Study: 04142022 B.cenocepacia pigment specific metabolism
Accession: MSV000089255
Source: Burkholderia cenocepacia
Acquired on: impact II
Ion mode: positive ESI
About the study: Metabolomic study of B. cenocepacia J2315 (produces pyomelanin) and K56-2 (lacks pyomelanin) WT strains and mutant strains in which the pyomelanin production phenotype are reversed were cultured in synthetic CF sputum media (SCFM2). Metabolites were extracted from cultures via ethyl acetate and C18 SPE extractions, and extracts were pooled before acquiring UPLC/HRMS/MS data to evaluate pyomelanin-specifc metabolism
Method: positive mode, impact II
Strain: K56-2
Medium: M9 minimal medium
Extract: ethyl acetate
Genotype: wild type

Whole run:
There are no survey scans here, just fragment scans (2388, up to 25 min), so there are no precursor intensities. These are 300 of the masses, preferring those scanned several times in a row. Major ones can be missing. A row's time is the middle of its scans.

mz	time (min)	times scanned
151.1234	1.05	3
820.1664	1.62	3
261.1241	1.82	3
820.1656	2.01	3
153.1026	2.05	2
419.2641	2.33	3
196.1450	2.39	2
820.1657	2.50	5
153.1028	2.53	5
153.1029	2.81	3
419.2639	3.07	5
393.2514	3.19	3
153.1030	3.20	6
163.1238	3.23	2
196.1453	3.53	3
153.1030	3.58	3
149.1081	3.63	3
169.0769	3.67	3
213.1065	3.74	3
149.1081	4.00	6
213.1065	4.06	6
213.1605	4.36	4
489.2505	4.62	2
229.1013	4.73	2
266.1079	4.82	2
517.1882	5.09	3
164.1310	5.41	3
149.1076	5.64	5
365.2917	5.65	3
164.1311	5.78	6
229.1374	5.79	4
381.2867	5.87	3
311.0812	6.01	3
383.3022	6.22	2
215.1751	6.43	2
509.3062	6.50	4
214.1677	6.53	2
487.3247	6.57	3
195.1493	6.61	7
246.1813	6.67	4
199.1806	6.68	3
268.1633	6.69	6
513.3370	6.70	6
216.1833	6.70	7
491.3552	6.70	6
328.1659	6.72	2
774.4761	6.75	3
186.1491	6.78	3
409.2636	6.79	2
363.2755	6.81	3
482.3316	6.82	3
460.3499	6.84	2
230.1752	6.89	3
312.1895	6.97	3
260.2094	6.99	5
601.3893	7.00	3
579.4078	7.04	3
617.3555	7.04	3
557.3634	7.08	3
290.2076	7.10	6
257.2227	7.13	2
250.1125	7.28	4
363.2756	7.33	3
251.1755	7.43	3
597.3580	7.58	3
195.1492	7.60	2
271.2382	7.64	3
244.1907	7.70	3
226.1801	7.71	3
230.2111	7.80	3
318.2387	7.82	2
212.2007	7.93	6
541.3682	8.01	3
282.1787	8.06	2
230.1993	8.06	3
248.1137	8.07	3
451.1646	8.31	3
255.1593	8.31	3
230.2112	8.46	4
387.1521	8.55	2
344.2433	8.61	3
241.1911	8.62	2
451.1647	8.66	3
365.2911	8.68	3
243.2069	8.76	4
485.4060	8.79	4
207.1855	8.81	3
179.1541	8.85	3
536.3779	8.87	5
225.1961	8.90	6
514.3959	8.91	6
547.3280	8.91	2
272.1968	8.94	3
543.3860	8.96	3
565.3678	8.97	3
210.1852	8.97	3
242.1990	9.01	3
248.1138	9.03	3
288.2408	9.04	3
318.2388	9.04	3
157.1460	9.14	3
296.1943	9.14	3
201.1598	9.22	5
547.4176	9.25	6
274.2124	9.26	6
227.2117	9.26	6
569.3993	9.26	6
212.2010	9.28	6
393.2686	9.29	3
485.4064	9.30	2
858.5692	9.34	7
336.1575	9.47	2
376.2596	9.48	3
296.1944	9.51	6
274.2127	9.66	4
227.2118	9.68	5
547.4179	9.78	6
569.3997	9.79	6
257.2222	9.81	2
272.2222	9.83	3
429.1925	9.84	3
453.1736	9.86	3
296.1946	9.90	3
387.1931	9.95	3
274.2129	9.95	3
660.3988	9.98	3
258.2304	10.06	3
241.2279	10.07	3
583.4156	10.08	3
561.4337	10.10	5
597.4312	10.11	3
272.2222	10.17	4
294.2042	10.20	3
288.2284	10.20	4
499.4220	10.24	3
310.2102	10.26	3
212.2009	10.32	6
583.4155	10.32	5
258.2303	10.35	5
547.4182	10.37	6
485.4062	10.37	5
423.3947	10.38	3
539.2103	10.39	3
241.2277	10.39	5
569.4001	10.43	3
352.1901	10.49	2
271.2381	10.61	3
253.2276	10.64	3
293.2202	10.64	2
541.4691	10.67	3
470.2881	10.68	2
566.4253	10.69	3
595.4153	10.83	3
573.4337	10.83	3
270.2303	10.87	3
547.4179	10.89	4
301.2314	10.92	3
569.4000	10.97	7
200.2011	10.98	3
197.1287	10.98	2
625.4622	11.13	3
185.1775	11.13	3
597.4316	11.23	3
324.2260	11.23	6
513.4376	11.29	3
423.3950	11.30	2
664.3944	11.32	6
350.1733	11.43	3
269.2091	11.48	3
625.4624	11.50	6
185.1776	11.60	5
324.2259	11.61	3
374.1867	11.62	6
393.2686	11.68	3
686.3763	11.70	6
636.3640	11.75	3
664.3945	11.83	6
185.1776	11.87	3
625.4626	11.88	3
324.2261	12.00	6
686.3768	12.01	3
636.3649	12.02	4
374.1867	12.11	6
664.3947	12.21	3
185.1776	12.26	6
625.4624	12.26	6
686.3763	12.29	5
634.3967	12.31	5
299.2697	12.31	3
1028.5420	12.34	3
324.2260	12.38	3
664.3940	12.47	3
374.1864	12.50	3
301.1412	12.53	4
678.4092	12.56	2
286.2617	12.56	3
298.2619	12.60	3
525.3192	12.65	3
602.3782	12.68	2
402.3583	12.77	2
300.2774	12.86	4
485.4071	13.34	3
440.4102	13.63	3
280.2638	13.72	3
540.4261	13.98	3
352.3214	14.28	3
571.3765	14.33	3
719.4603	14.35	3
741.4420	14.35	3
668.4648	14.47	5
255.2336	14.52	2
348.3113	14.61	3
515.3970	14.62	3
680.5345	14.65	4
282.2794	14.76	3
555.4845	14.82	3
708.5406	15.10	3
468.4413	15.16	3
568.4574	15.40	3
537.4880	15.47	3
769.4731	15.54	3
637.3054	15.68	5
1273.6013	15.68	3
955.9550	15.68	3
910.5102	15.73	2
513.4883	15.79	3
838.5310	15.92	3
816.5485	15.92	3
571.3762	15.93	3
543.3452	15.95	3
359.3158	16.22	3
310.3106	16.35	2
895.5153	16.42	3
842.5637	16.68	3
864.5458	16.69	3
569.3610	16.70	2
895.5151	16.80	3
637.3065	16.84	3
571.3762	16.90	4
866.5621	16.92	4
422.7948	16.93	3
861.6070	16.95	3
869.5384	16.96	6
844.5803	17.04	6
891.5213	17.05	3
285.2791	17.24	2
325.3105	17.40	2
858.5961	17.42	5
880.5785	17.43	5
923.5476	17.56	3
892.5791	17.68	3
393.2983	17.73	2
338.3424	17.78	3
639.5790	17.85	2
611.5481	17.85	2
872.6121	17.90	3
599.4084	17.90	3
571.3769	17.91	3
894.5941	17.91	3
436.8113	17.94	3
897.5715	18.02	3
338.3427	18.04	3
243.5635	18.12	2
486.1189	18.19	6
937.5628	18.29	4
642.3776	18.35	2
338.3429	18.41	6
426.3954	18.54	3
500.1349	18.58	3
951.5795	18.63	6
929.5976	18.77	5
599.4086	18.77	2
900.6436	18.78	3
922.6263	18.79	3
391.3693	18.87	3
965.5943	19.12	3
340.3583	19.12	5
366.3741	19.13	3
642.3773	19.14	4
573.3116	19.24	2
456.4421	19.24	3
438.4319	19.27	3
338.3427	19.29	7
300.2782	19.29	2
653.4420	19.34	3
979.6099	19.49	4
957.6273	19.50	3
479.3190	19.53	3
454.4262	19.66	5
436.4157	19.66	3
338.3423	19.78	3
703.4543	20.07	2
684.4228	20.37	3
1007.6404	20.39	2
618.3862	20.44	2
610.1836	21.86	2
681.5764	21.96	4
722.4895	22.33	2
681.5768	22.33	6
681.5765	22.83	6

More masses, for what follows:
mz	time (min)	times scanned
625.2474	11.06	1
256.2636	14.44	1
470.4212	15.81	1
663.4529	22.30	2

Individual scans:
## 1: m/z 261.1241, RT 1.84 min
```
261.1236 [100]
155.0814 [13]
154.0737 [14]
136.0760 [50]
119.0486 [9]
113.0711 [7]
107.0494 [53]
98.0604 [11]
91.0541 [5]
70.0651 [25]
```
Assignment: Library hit: cyclo(tyrosyl-prolyl); C14H16N2O3; [M+H]+; O=C1C(Cc2ccc(O)cc2)N=C(O)C2CCCN12. Isomers are not excluded.
Peaks:
261.1236: C14H17N2O3+ precursor
155.0814: C7H11N2O2+ (*C1N=C(O)C2CCCN2C1=O)
154.0737: C7H10N2O2+•
136.0760: C8H10NO+ tyrosine immonium
119.0486: C8H7O+ (loss of C6H10N2O2)
113.0711: C5H9N2O+ (loss of C9H8O2)
107.0494: C7H7O+ hydroxybenzyl
98.0604: C5H8NO+ (loss of C9H9NO2)
70.0651: C4H8N+ pyrrolinium (proline/pyrrolidine immonium)

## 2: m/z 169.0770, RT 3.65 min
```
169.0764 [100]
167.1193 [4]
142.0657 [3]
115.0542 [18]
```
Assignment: Tentatively Norharman, c1ccc2c(c1)[nH]c1cnccc12 or a related isomer (C11H8N2, [M+H]+). Likely class: Indoles and derivatives.
Ranked candidates for C11H8N2 [M+H]+:
48% Norharman, c1ccc2c(c1)[nH]c1cnccc12
4% 5-Carboline, c1ccc2c(c1)[nH]c1ccncc12
48% none of these
Peaks:
169.0764: C11H9N2+ precursor
142.0657: C10H8N+ (loss of HCN)
115.0542: C9H7+ (loss of C2H2N2)

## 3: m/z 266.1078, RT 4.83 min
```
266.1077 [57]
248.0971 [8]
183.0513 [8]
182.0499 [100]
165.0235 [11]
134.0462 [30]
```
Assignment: Likely CSc1nc(NCC=C(C)CO)c2[nH]cnc2n1 (C11H15N5OS, [M+H]+).
Ranked candidates for C11H15N5OS [M+H]+:
73% CSc1nc(NCC=C(C)CO)c2[nH]cnc2n1
27% none of these
Peaks:
266.1077: C11H16N5OS+ precursor
248.0971: C11H14N5S+ (loss of H2O)
182.0499: C6H8N5S+ (*Nc1nc(SC)nc2nc[nH]c12)
165.0235: C6H5N4S+ (*c1nc(SC)nc2nc[nH]c12)
134.0462: C5H4N5+ (loss of C6H12OS)

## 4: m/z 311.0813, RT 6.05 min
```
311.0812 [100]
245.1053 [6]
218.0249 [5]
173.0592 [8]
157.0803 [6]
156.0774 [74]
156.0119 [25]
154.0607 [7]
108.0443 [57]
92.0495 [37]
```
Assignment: Putatively Sulfadimethoxine (C12H14N4O4S, [M+H]+): COc1cc(NS(=O)(=O)c2ccc(N)cc2)nc(OC)n1 Alternative with the same formula: Sulfadoxine (COc1ncnc(NS(=O)(=O)c2ccc(N)cc2)c1OC).
Peaks:
311.0812: C12H15N4O4S+ precursor
156.0774: C6H10N3O2+ (loss of C6H5NO2S)
156.0119: C6H6NO2S+ (loss of C6H9N3O2)
154.0607: C6H8N3O2+ (loss of C6H7NO2S)
108.0443: C6H6NO+
92.0495: C6H6N+

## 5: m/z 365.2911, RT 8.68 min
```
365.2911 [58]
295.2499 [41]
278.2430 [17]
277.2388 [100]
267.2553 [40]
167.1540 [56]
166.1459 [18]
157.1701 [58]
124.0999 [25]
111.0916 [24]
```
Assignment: [2M+H]+ of C10H18N2O; best candidate, uncertain: N-(cyanomethyl)octanamide, CCCCCCCC(=O)NCC#N. Another ion of the same compound would help confirm this.
Peaks:
365.2911: C20H37N4O2+ precursor
295.2499: C16H31N4O+ (loss of C4H6O)
277.2388: C16H29N4+ (loss of C4H8O2)
167.1540: C10H19N2+ (loss of C10H18N2O2)
157.1701: C9H21N2+
111.0916: C6H11N2+

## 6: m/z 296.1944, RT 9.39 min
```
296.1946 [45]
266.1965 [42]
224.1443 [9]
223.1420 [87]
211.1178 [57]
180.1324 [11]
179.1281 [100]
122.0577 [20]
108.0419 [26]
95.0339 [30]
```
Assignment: Likely Fragin, CCCCCCCC(=O)NCC(C(C)C)[N+]([O-])=NO (C13H27N3O3, [M+Na]+). Another ion of the same compound would help confirm this.
Peaks:
296.1946: C13H27N3NaO3+ precursor
223.1420: C10H20N2NaO2+ (loss of C3H7NO)
122.0577: C5H9NNaO+ (loss of C8H18N2O2)
108.0419: C4H7NNaO+ (loss of C9H20N2O2)

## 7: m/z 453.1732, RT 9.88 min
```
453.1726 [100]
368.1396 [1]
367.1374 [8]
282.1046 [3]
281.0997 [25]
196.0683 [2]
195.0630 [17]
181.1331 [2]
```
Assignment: [M+Na]+ of C20H30O10; best candidate, uncertain: CC1CC(=O)OC(C)CC(=O)OC(C)CC(=O)OC(C)CC(=O)OC(C)CC(=O)O1. Likely class: Carboxylic acids and derivatives.
Ranked candidates for C20H30O10 [M+Na]+:
51% CC1CC(=O)OC(C)CC(=O)OC(C)CC(=O)OC(C)CC(=O)OC(C)CC(=O)O1
4% CCC1OC(=O)C(CC)OC(=O)C(CC)OC(=O)C(CC)OC(=O)C(CC)OC1=O
45% none of these
Peaks:
453.1726: C20H30NaO10+ precursor
281.0997: C12H18NaO6+ (loss of C8H12O4)
195.0630: C8H12NaO4+

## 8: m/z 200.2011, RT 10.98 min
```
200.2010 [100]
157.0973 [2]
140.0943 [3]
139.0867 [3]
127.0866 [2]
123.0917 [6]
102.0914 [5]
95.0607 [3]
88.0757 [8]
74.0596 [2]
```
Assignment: Likely Dodecanamide, CCCCCCCCCCCC(N)=O or a close isomer (C12H25NO, [M+H]+).

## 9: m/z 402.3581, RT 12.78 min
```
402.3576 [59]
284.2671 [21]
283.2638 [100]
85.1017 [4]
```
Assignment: Likely 2-hexadecanoyloxyethyl-bis(2-hydroxyethyl)-methylazanium, CCCCCCCCCCCCCCCC(=O)OCC[N+](C)(CCO)CCO or a close isomer (C23H48NO4, [M]+).
Peaks:
402.3576: C23H48NO4+ precursor
283.2638: C18H35O2+ (loss of C5H13NO2)
85.1017: C6H13+

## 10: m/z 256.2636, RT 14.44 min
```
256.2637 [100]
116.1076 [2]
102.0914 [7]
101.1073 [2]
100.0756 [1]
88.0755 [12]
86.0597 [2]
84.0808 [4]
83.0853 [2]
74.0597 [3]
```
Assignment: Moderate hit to Palmitamide, CCCCCCCCCCCCCCCC(N)=O; C16H33NO as [M+H]+. The formula is firmer than the structure. Chain isomers are possible.
Peaks:
256.2637: C16H34NO+ precursor
116.1076: C6H14NO+ (loss of C10H20)
102.0914: C5H12NO+ (loss of C11H22)
100.0756: C5H10NO+ (loss of C11H24)
88.0755: C4H10NO+ (loss of C12H24)
86.0597: C4H8NO+ (loss of C12H26)
83.0853: C6H11+ (loss of C10H23NO)
74.0597: C3H8NO+ (loss of C13H26)

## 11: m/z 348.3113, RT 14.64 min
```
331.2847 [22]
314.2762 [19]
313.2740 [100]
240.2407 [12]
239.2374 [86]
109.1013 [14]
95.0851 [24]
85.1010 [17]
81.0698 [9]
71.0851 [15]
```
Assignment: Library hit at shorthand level: MG 16:0 | C19H38O4 | [M+NH4]+.
Peaks:
331.2847: C19H39O4+ (loss of NH3)
313.2740: C19H37O3+ (loss of H2O + NH3)
239.2374: C16H31O+
109.1013: C8H13+
95.0851: C7H11+
85.1010: C6H13+
81.0698: C6H9+
71.0851: C5H11+

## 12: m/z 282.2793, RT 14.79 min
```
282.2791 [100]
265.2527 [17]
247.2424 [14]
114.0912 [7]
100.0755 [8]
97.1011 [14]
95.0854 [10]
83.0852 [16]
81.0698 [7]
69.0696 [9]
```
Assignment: FA 18:1 amide, C18H35NO, [M+H]+ (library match).
Peaks:
282.2791: C18H36NO+ precursor
265.2527: C18H33O+ (loss of NH3)
247.2424: C18H31+ (loss of H2O + NH3)
114.0912: C6H12NO+ (loss of C12H24)
100.0755: C5H10NO+ (loss of C13H26)
97.1011: C7H13+ (loss of C11H23NO)
95.0854: C7H11+ (loss of C11H25NO)
83.0852: C6H11+ (loss of C12H25NO)
81.0698: C6H9+
69.0696: C5H9+

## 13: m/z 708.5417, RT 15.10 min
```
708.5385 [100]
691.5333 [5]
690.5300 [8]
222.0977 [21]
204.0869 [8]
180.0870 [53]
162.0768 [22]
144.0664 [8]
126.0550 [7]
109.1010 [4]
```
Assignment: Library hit: Bacteriohopanetetrol carbapseudopentose ether; C41H73NO8; [M+H]+; CC(CCC(O)C(O)C(O)COC1C(N)C(O)C(O)C1(O)CO)C1CCC2(C)C1CCC1(C)C2CCC2C3(C)CCCC(C)(C)C3CCC21C.
Peaks:
708.5385: C41H74NO8+ precursor
690.5300: C41H72NO7+ (loss of H2O)
222.0977: C8H16NO6+ (*C(O)COC1C(N)C(O)C(O)C1(O)CO)
204.0869: C8H14NO5+
180.0870: C6H14NO5+ (*OC1C(N)C(O)C(O)C1(O)CO)
162.0768: C6H12NO4+ (*C1C(N)C(O)C(O)C1(O)CO)
144.0664: C6H10NO3+
126.0550: C6H8NO2+
109.1010: C8H13+

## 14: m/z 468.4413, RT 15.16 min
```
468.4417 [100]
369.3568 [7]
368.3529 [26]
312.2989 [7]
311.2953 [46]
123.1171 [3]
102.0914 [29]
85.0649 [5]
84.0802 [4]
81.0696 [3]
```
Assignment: Tentatively CCCCCCCCCCCCCCCCCC(=O)OCCN1C(C)(C)CC(O)CC1(C)C or a related isomer (C29H57NO3, [M+H]+).
Peaks:
468.4417: C29H58NO3+ precursor
368.3529: C23H46NO2+ (loss of C6H12O)
311.2953: C20H39O2+ (loss of C9H19NO)
123.1171: C9H15+
102.0914: C5H12NO+
85.0649: C5H9O+
84.0802: C5H10N+
81.0696: C6H9+

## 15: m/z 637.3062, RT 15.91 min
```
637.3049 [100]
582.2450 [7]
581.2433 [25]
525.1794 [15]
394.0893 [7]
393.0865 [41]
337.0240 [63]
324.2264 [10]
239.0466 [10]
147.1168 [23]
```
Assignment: [M+H]+ of C33H50O8P2; best candidate, uncertain: CC(C)(C)c1ccc(OP2(=O)OCC3(CO2)COP(=O)(Oc2ccc(C(C)(C)C)cc2C(C)(C)C)OC3)c(C(C)(C)C)c1.
Ranked candidates for C33H50O8P2 [M+H]+:
63% CC(C)(C)c1ccc(OP2(=O)OCC3(CO2)COP(=O)(Oc2ccc(C(C)(C)C)cc2C(C)(C)C)OC3)c(C(C)(C)C)c1
37% none of these
Peaks:
637.3049: C33H51O8P2+ precursor
581.2433: C29H43O8P2+ (loss of C4H8)
525.1794: C25H35O8P2+ (loss of C8H16)
393.0865: C15H23O8P2+
239.0466: C11H12O4P+
147.1168: C11H15+

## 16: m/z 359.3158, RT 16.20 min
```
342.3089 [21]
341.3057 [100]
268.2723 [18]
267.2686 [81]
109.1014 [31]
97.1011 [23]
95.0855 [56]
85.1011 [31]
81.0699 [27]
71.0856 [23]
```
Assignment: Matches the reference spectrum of MG 18:0: C21H42O4, ion [M+H]+.
Peaks:
341.3057: C21H41O3+ (loss of H2O)
267.2686: C18H35O+ (loss of C3H8O3)
109.1014: C8H13+
97.1011: C7H13+
95.0855: C7H11+
85.1011: C6H13+
81.0699: C6H9+
71.0856: C5H11+

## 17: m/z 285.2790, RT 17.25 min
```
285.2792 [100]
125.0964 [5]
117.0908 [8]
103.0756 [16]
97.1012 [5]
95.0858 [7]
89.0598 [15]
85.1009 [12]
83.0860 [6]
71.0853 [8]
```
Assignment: Tentatively stearic acid, CCCCCCCCCCCCCCCCCC(=O)O or a related isomer (C18H36O2, [M+H]+).
Peaks:
285.2792: C18H37O2+ precursor
125.0964: C8H13O+
117.0908: C6H13O2+ (loss of C12H24)
103.0756: C5H11O2+ (loss of C13H26)
97.1012: C7H13+ (loss of C11H24O2)
95.0858: C7H11+
85.1009: C6H13+
83.0860: C6H11+
71.0853: C5H11+

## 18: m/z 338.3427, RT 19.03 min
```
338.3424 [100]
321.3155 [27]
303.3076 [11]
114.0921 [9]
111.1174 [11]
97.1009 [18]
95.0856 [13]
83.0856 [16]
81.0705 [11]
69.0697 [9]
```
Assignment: C22H43NO, seen as [M+H]+: FA 22:1 amide. The chain is known only by its carbons and double bonds.
Peaks:
338.3424: C22H44NO+ precursor
321.3155: C22H41O+ (loss of NH3)
114.0921: C6H12NO+
111.1174: C8H15+
97.1009: C7H13+
95.0856: C7H11+
83.0856: C6H11+
81.0705: C6H9+
69.0697: C5H9+

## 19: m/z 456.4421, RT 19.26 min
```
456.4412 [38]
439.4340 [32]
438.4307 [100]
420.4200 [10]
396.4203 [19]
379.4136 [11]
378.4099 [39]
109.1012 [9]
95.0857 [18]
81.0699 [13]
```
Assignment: Likely the lipid Cer 28:0;O2 (C28H57NO3, [M+H]+).
Peaks:
456.4412: C28H58NO3+ precursor
438.4307: C28H56NO2+ (loss of H2O)
420.4200: C28H54NO+ (loss of 2 H2O)
396.4203: C26H54NO+ (loss of C2H4O2)
378.4099: C26H52N+ (loss of C2H6O3)
109.1012: C8H13+
95.0857: C7H11+
81.0699: C6H9+

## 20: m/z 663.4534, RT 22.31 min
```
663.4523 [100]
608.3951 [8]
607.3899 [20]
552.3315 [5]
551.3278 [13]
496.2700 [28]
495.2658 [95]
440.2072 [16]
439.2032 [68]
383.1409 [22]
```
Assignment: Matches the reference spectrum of Tris(2,4-di-tert-butylphenyl)phosphate. Formula C42H63O4P, ion [M+H]+, structure CC(C)(C)c1ccc(OP(=O)(Oc2ccc(C(C)(C)C)cc2C(C)(C)C)Oc2ccc(C(C)(C)C)cc2C(C)(C)C)c(C(C)(C)C)c1.
Peaks:
663.4523: C42H64O4P+ precursor
607.3899: C38H56O4P+ (loss of C4H8)
551.3278: C34H48O4P+ (loss of C8H16)
495.2658: C30H40O4P+ (loss of C12H24)
439.2032: C26H32O4P+
383.1409: C22H24O4P+

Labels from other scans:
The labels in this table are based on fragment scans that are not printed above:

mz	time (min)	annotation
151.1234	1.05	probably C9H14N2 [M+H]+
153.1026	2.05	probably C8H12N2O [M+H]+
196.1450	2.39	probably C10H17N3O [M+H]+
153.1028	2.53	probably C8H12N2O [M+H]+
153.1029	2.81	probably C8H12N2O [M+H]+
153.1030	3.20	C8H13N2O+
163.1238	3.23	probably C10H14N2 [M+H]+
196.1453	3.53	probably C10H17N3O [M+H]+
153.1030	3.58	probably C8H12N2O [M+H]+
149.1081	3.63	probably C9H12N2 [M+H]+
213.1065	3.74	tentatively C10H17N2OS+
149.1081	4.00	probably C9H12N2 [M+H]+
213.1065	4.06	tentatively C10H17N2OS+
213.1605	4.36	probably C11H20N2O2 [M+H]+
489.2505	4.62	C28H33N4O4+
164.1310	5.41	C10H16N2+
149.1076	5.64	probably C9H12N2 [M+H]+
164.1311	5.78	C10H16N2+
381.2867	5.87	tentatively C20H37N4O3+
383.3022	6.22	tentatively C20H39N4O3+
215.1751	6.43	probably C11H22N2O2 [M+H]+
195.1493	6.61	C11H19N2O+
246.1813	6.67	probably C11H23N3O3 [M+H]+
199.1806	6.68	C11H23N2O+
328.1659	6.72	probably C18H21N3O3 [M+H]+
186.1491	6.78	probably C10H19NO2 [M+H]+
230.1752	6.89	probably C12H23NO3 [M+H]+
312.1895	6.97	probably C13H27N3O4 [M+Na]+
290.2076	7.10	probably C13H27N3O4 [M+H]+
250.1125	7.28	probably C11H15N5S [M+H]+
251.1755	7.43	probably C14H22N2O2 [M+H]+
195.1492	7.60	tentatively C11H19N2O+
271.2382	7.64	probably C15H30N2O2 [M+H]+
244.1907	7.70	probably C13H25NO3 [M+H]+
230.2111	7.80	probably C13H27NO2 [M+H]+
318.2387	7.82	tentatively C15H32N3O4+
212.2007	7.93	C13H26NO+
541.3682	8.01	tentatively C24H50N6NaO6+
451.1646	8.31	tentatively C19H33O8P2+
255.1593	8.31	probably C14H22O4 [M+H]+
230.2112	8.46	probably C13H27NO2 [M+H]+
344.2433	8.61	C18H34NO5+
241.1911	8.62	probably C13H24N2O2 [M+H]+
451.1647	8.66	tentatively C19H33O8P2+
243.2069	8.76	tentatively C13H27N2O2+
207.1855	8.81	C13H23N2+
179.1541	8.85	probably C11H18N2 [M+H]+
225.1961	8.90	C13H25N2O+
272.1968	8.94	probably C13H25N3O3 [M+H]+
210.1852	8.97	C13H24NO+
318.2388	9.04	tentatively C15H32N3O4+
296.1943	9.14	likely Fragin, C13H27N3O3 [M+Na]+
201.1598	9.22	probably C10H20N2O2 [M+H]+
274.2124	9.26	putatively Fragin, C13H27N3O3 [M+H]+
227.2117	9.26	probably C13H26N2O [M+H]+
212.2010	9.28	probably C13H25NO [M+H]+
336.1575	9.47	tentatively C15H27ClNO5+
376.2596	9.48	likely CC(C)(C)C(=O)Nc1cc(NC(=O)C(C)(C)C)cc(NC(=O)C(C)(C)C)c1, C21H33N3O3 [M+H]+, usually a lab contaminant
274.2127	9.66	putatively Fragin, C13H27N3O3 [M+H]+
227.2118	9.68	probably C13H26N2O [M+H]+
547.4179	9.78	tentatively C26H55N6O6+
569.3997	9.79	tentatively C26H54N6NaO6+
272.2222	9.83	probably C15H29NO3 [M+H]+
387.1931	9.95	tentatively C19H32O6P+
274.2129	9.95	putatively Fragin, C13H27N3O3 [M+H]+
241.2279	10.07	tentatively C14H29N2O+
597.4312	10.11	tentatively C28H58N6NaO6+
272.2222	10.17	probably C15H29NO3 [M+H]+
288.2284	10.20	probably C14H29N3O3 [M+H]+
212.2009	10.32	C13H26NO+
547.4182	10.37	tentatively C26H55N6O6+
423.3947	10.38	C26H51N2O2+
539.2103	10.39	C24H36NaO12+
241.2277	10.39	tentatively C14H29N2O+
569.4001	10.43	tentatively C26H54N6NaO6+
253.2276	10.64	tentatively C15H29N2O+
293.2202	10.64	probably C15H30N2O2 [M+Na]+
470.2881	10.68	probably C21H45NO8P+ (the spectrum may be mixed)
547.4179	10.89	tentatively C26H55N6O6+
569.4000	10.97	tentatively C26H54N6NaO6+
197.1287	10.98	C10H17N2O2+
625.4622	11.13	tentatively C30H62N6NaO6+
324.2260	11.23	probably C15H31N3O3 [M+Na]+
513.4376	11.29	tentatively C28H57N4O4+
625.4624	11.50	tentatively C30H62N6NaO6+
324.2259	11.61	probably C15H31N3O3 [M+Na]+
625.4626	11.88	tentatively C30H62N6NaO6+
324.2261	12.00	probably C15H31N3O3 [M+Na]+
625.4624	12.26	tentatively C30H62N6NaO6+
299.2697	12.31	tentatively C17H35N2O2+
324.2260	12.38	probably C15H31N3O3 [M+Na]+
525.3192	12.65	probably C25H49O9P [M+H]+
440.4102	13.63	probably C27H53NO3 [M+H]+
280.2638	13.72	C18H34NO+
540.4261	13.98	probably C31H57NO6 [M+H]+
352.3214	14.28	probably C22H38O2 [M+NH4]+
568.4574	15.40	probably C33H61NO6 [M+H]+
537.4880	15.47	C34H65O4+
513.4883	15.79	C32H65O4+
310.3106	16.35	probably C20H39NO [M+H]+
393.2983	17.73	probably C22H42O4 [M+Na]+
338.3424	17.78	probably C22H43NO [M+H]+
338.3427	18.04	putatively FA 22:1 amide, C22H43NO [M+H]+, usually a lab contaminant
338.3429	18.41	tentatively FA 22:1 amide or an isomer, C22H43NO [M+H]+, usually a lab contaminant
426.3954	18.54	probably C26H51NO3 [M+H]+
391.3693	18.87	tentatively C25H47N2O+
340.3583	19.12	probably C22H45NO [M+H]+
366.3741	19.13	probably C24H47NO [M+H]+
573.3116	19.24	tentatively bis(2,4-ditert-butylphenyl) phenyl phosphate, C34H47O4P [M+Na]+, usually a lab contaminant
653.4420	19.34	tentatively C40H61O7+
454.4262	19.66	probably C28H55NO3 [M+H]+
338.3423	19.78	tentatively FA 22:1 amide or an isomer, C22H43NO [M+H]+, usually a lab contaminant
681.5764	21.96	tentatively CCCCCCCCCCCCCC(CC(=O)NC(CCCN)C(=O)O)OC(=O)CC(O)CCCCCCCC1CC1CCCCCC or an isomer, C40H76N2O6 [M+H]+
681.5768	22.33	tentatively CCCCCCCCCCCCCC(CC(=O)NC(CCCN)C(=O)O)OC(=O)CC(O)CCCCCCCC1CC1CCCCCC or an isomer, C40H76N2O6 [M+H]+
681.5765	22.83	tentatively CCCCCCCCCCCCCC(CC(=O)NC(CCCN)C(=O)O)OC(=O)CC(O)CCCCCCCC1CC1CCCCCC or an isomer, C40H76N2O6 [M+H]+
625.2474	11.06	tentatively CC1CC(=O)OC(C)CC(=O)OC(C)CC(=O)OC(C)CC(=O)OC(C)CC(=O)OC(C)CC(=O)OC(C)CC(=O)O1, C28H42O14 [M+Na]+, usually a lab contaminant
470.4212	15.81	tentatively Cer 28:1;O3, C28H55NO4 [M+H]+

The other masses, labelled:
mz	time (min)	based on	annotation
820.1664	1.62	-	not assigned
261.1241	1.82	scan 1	putatively cyclo(tyrosyl-prolyl), C14H16N2O3 [M+H]+
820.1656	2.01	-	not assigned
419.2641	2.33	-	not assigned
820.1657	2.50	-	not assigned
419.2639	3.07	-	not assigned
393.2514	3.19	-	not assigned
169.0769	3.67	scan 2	tentatively Norharman or an isomer, C11H8N2 [M+H]+
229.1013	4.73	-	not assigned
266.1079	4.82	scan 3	likely CSc1nc(NCC=C(C)CO)c2[nH]cnc2n1, C11H15N5OS [M+H]+
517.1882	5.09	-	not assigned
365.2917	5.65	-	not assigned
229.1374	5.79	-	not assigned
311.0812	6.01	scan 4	putatively Sulfadimethoxine or an isomer, C12H14N4O4S [M+H]+, often an added standard
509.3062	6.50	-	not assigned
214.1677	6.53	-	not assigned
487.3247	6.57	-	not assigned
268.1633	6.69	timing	probably [M+Na]+ of the molecule that gives 246.1813 (C11H23N3O3)
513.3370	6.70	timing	probably [2M+Na]+ of the molecule that gives 246.1813 (C11H23N3O3)
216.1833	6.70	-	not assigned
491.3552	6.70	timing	probably [2M+H]+ of the molecule that gives 246.1813 (C11H23N3O3)
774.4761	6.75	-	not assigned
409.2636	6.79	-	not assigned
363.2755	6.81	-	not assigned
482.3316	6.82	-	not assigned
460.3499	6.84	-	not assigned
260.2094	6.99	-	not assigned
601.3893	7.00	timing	probably [2M+Na]+ of the molecule that gives 312.1895 (C13H27N3O4)
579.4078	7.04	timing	probably [2M+H]+ of the molecule that gives 290.2076 (C13H27N3O4)
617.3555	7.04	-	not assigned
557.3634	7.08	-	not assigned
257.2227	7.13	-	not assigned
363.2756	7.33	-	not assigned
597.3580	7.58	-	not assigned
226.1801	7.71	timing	probably [M+H-H2O]+ of the molecule that gives 244.1907 (C13H25NO3)
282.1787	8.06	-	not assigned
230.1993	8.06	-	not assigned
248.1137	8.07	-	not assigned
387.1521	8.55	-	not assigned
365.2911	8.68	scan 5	tentatively N-(cyanomethyl)octanamide, C10H18N2O [2M+H]+
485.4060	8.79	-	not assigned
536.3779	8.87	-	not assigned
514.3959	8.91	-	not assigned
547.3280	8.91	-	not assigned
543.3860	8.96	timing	probably [2M+H]+ of the molecule that gives 272.1968 (C13H25N3O3)
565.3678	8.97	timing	probably [2M+Na]+ of the molecule that gives 272.1968 (C13H25N3O3)
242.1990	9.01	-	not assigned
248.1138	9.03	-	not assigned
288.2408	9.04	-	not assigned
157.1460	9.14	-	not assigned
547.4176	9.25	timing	probably [2M+H]+ of the molecule that gives 274.2124 (putatively Fragin)
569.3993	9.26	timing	probably [2M+Na]+ of the molecule that gives 274.2124 (putatively Fragin)
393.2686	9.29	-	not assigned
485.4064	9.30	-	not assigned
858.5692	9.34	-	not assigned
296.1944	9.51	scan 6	likely Fragin, C13H27N3O3 [M+Na]+
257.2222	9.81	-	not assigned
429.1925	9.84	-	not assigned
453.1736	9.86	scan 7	tentatively CC1CC(=O)OC(C)CC(=O)OC(C)CC(=O)OC(C)CC(=O)OC(C)CC(=O)O1, C20H30O10 [M+Na]+, usually a lab contaminant
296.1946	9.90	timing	probably [M+Na]+ of the molecule that gives 274.2129 (putatively Fragin)
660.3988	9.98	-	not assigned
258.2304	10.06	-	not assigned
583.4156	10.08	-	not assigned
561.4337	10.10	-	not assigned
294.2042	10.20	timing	probably [M+Na]+ of the molecule that gives 272.2222 (C15H29NO3)
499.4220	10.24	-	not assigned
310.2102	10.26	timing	probably [M+Na]+ of the molecule that gives 288.2284 (C14H29N3O3)
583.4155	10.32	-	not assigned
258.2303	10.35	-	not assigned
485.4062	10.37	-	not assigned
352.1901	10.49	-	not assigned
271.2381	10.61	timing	probably [M+H]+ of the molecule that gives 293.2202 (C15H30N2O2)
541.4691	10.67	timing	probably [2M+H]+ of the molecule that gives 293.2202 (C15H30N2O2)
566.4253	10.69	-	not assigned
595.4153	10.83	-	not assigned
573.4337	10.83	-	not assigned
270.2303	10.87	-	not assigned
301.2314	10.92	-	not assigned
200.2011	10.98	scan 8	likely Dodecanamide or an isomer, C12H25NO [M+H]+, usually a lab contaminant
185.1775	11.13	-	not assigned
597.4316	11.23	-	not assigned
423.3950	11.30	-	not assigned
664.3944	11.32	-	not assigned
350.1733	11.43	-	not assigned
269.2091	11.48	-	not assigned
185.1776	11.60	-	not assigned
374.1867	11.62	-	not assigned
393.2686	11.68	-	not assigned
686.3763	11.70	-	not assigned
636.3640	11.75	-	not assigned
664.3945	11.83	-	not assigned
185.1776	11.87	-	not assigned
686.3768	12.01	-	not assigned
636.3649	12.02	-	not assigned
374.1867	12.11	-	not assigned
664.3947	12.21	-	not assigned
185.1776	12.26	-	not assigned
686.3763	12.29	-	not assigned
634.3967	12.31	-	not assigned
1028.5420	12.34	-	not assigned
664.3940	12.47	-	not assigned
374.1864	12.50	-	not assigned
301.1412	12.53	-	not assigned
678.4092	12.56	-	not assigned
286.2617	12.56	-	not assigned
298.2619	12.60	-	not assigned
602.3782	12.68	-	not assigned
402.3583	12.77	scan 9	likely 2-hexadecanoyloxyethyl-bis(2-hydroxyethyl)-methylazanium or an isomer, C23H48NO4 [M]+, usually a lab contaminant
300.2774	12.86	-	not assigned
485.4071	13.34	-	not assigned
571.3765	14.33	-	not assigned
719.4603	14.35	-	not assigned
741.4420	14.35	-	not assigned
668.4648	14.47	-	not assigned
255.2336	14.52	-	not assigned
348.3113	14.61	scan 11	putatively MG 16:0, C19H38O4 [M+NH4]+
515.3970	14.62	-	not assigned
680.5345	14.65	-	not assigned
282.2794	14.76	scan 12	putatively FA 18:1 amide, C18H35NO [M+H]+, usually a lab contaminant
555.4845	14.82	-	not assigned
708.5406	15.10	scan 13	putatively Bacteriohopanetetrol carbapseudopentose ether, C41H73NO8 [M+H]+
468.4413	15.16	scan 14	tentatively CCCCCCCCCCCCCCCCCC(=O)OCCN1C(C)(C)CC(O)CC1(C)C or an isomer, C29H57NO3 [M+H]+, usually a lab contaminant
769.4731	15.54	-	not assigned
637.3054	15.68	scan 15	tentatively CC(C)(C)c1ccc(OP2(=O)OCC3(CO2)COP(=O)(Oc2ccc(C(C)(C)C)cc2C(C)(C)C)OC3)c(C(C)(C)C)c1, C33H50O8P2 [M+H]+, usually a lab contaminant
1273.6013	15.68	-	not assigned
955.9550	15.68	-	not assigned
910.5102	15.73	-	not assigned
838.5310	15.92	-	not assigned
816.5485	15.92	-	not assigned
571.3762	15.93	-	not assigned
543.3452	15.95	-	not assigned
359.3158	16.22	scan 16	putatively MG 18:0, C21H42O4 [M+H]+
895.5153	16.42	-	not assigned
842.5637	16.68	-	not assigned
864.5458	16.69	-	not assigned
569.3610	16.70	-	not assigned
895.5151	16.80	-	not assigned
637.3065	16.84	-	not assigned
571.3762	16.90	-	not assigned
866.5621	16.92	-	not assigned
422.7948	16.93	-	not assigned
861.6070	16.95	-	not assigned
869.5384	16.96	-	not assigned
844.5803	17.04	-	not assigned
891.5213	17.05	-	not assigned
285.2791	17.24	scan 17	tentatively stearic acid or an isomer, C18H36O2 [M+H]+
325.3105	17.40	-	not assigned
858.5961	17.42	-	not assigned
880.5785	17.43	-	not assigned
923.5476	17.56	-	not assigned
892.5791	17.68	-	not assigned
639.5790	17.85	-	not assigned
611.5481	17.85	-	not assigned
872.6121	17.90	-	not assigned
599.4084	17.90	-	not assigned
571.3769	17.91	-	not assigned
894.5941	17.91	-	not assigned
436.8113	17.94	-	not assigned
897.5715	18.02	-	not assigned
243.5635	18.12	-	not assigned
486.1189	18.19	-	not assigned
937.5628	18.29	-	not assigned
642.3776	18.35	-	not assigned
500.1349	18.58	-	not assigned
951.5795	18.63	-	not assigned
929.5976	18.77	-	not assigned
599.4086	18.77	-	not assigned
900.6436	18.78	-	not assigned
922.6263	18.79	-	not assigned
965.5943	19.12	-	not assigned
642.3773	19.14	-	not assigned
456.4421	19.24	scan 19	likely Cer 28:0;O2, C28H57NO3 [M+H]+
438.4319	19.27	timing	probably [M+H-H2O]+ of the molecule that gives 456.4421 (likely Cer 28:0;O2)
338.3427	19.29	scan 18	putatively FA 22:1 amide, C22H43NO [M+H]+, usually a lab contaminant
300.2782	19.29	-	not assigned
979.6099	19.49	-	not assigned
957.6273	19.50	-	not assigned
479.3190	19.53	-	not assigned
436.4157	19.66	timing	probably [M+H-H2O]+ of the molecule that gives 454.4262 (C28H55NO3)
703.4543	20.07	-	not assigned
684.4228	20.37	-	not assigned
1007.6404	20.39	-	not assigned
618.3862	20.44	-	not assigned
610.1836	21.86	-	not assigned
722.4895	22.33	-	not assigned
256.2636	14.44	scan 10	tentatively Palmitamide or an isomer, C16H33NO [M+H]+, usually a lab contaminant
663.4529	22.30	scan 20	putatively Tris(2,4-di-tert-butylphenyl)phosphate, C42H63O4P [M+H]+, usually a lab contaminant

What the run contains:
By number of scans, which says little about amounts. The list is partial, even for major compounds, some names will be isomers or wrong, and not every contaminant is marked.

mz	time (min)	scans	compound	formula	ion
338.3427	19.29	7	putatively FA 22:1 amide, usually a lab contaminant	C22H43NO	[M+H]+
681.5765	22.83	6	tentatively CCCCCCCCCCCCCC(CC(=O)NC(CCCN)C(=O)O)OC(=O)CC(O)CCCCCCCC1CC1CCCCCC or an isomer	C40H76N2O6	[M+H]+
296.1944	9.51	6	likely Fragin	C13H27N3O3	[M+Na]+
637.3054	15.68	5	tentatively CC(C)(C)c1ccc(OP2(=O)OCC3(CO2)COP(=O)(Oc2ccc(C(C)(C)C)cc2C(C)(C)C)OC3)c(C(C)(C)C)c1, usually a lab contaminant	C33H50O8P2	[M+H]+
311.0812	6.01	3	putatively Sulfadimethoxine or an isomer, often an added standard	C12H14N4O4S	[M+H]+
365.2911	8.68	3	tentatively N-(cyanomethyl)octanamide	C10H18N2O	[2M+H]+
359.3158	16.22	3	putatively MG 18:0	C21H42O4	[M+H]+
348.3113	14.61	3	putatively MG 16:0	C19H38O4	[M+NH4]+
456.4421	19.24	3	likely Cer 28:0;O2	C28H57NO3	[M+H]+
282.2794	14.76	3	putatively FA 18:1 amide, usually a lab contaminant	C18H35NO	[M+H]+
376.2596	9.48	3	likely CC(C)(C)C(=O)Nc1cc(NC(=O)C(C)(C)C)cc(NC(=O)C(C)(C)C)c1, usually a lab contaminant	C21H33N3O3	[M+H]+
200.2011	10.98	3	likely Dodecanamide or an isomer, usually a lab contaminant	C12H25NO	[M+H]+
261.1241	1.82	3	putatively cyclo(tyrosyl-prolyl)	C14H16N2O3	[M+H]+
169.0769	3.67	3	tentatively Norharman or an isomer	C11H8N2	[M+H]+
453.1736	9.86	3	tentatively CC1CC(=O)OC(C)CC(=O)OC(C)CC(=O)OC(C)CC(=O)OC(C)CC(=O)O1, usually a lab contaminant	C20H30O10	[M+Na]+
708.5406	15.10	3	putatively Bacteriohopanetetrol carbapseudopentose ether	C41H73NO8	[M+H]+
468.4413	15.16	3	tentatively CCCCCCCCCCCCCCCCCC(=O)OCCN1C(C)(C)CC(O)CC1(C)C or an isomer, usually a lab contaminant	C29H57NO3	[M+H]+
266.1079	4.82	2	likely CSc1nc(NCC=C(C)CO)c2[nH]cnc2n1	C11H15N5OS	[M+H]+
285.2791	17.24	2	tentatively stearic acid or an isomer	C18H36O2	[M+H]+
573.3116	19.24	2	tentatively bis(2,4-ditert-butylphenyl) phenyl phosphate, usually a lab contaminant	C34H47O4P	[M+Na]+
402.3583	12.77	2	likely 2-hexadecanoyloxyethyl-bis(2-hydroxyethyl)-methylazanium or an isomer, usually a lab contaminant	C23H48NO4	[M]+
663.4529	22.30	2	putatively Tris(2,4-di-tert-butylphenyl)phosphate, usually a lab contaminant	C42H63O4P	[M+H]+
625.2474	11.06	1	tentatively CC1CC(=O)OC(C)CC(=O)OC(C)CC(=O)OC(C)CC(=O)OC(C)CC(=O)OC(C)CC(=O)OC(C)CC(=O)O1, usually a lab contaminant	C28H42O14	[M+Na]+
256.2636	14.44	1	tentatively Palmitamide or an isomer, usually a lab contaminant	C16H33NO	[M+H]+
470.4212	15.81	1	tentatively Cer 28:1;O3	C28H55NO4	[M+H]+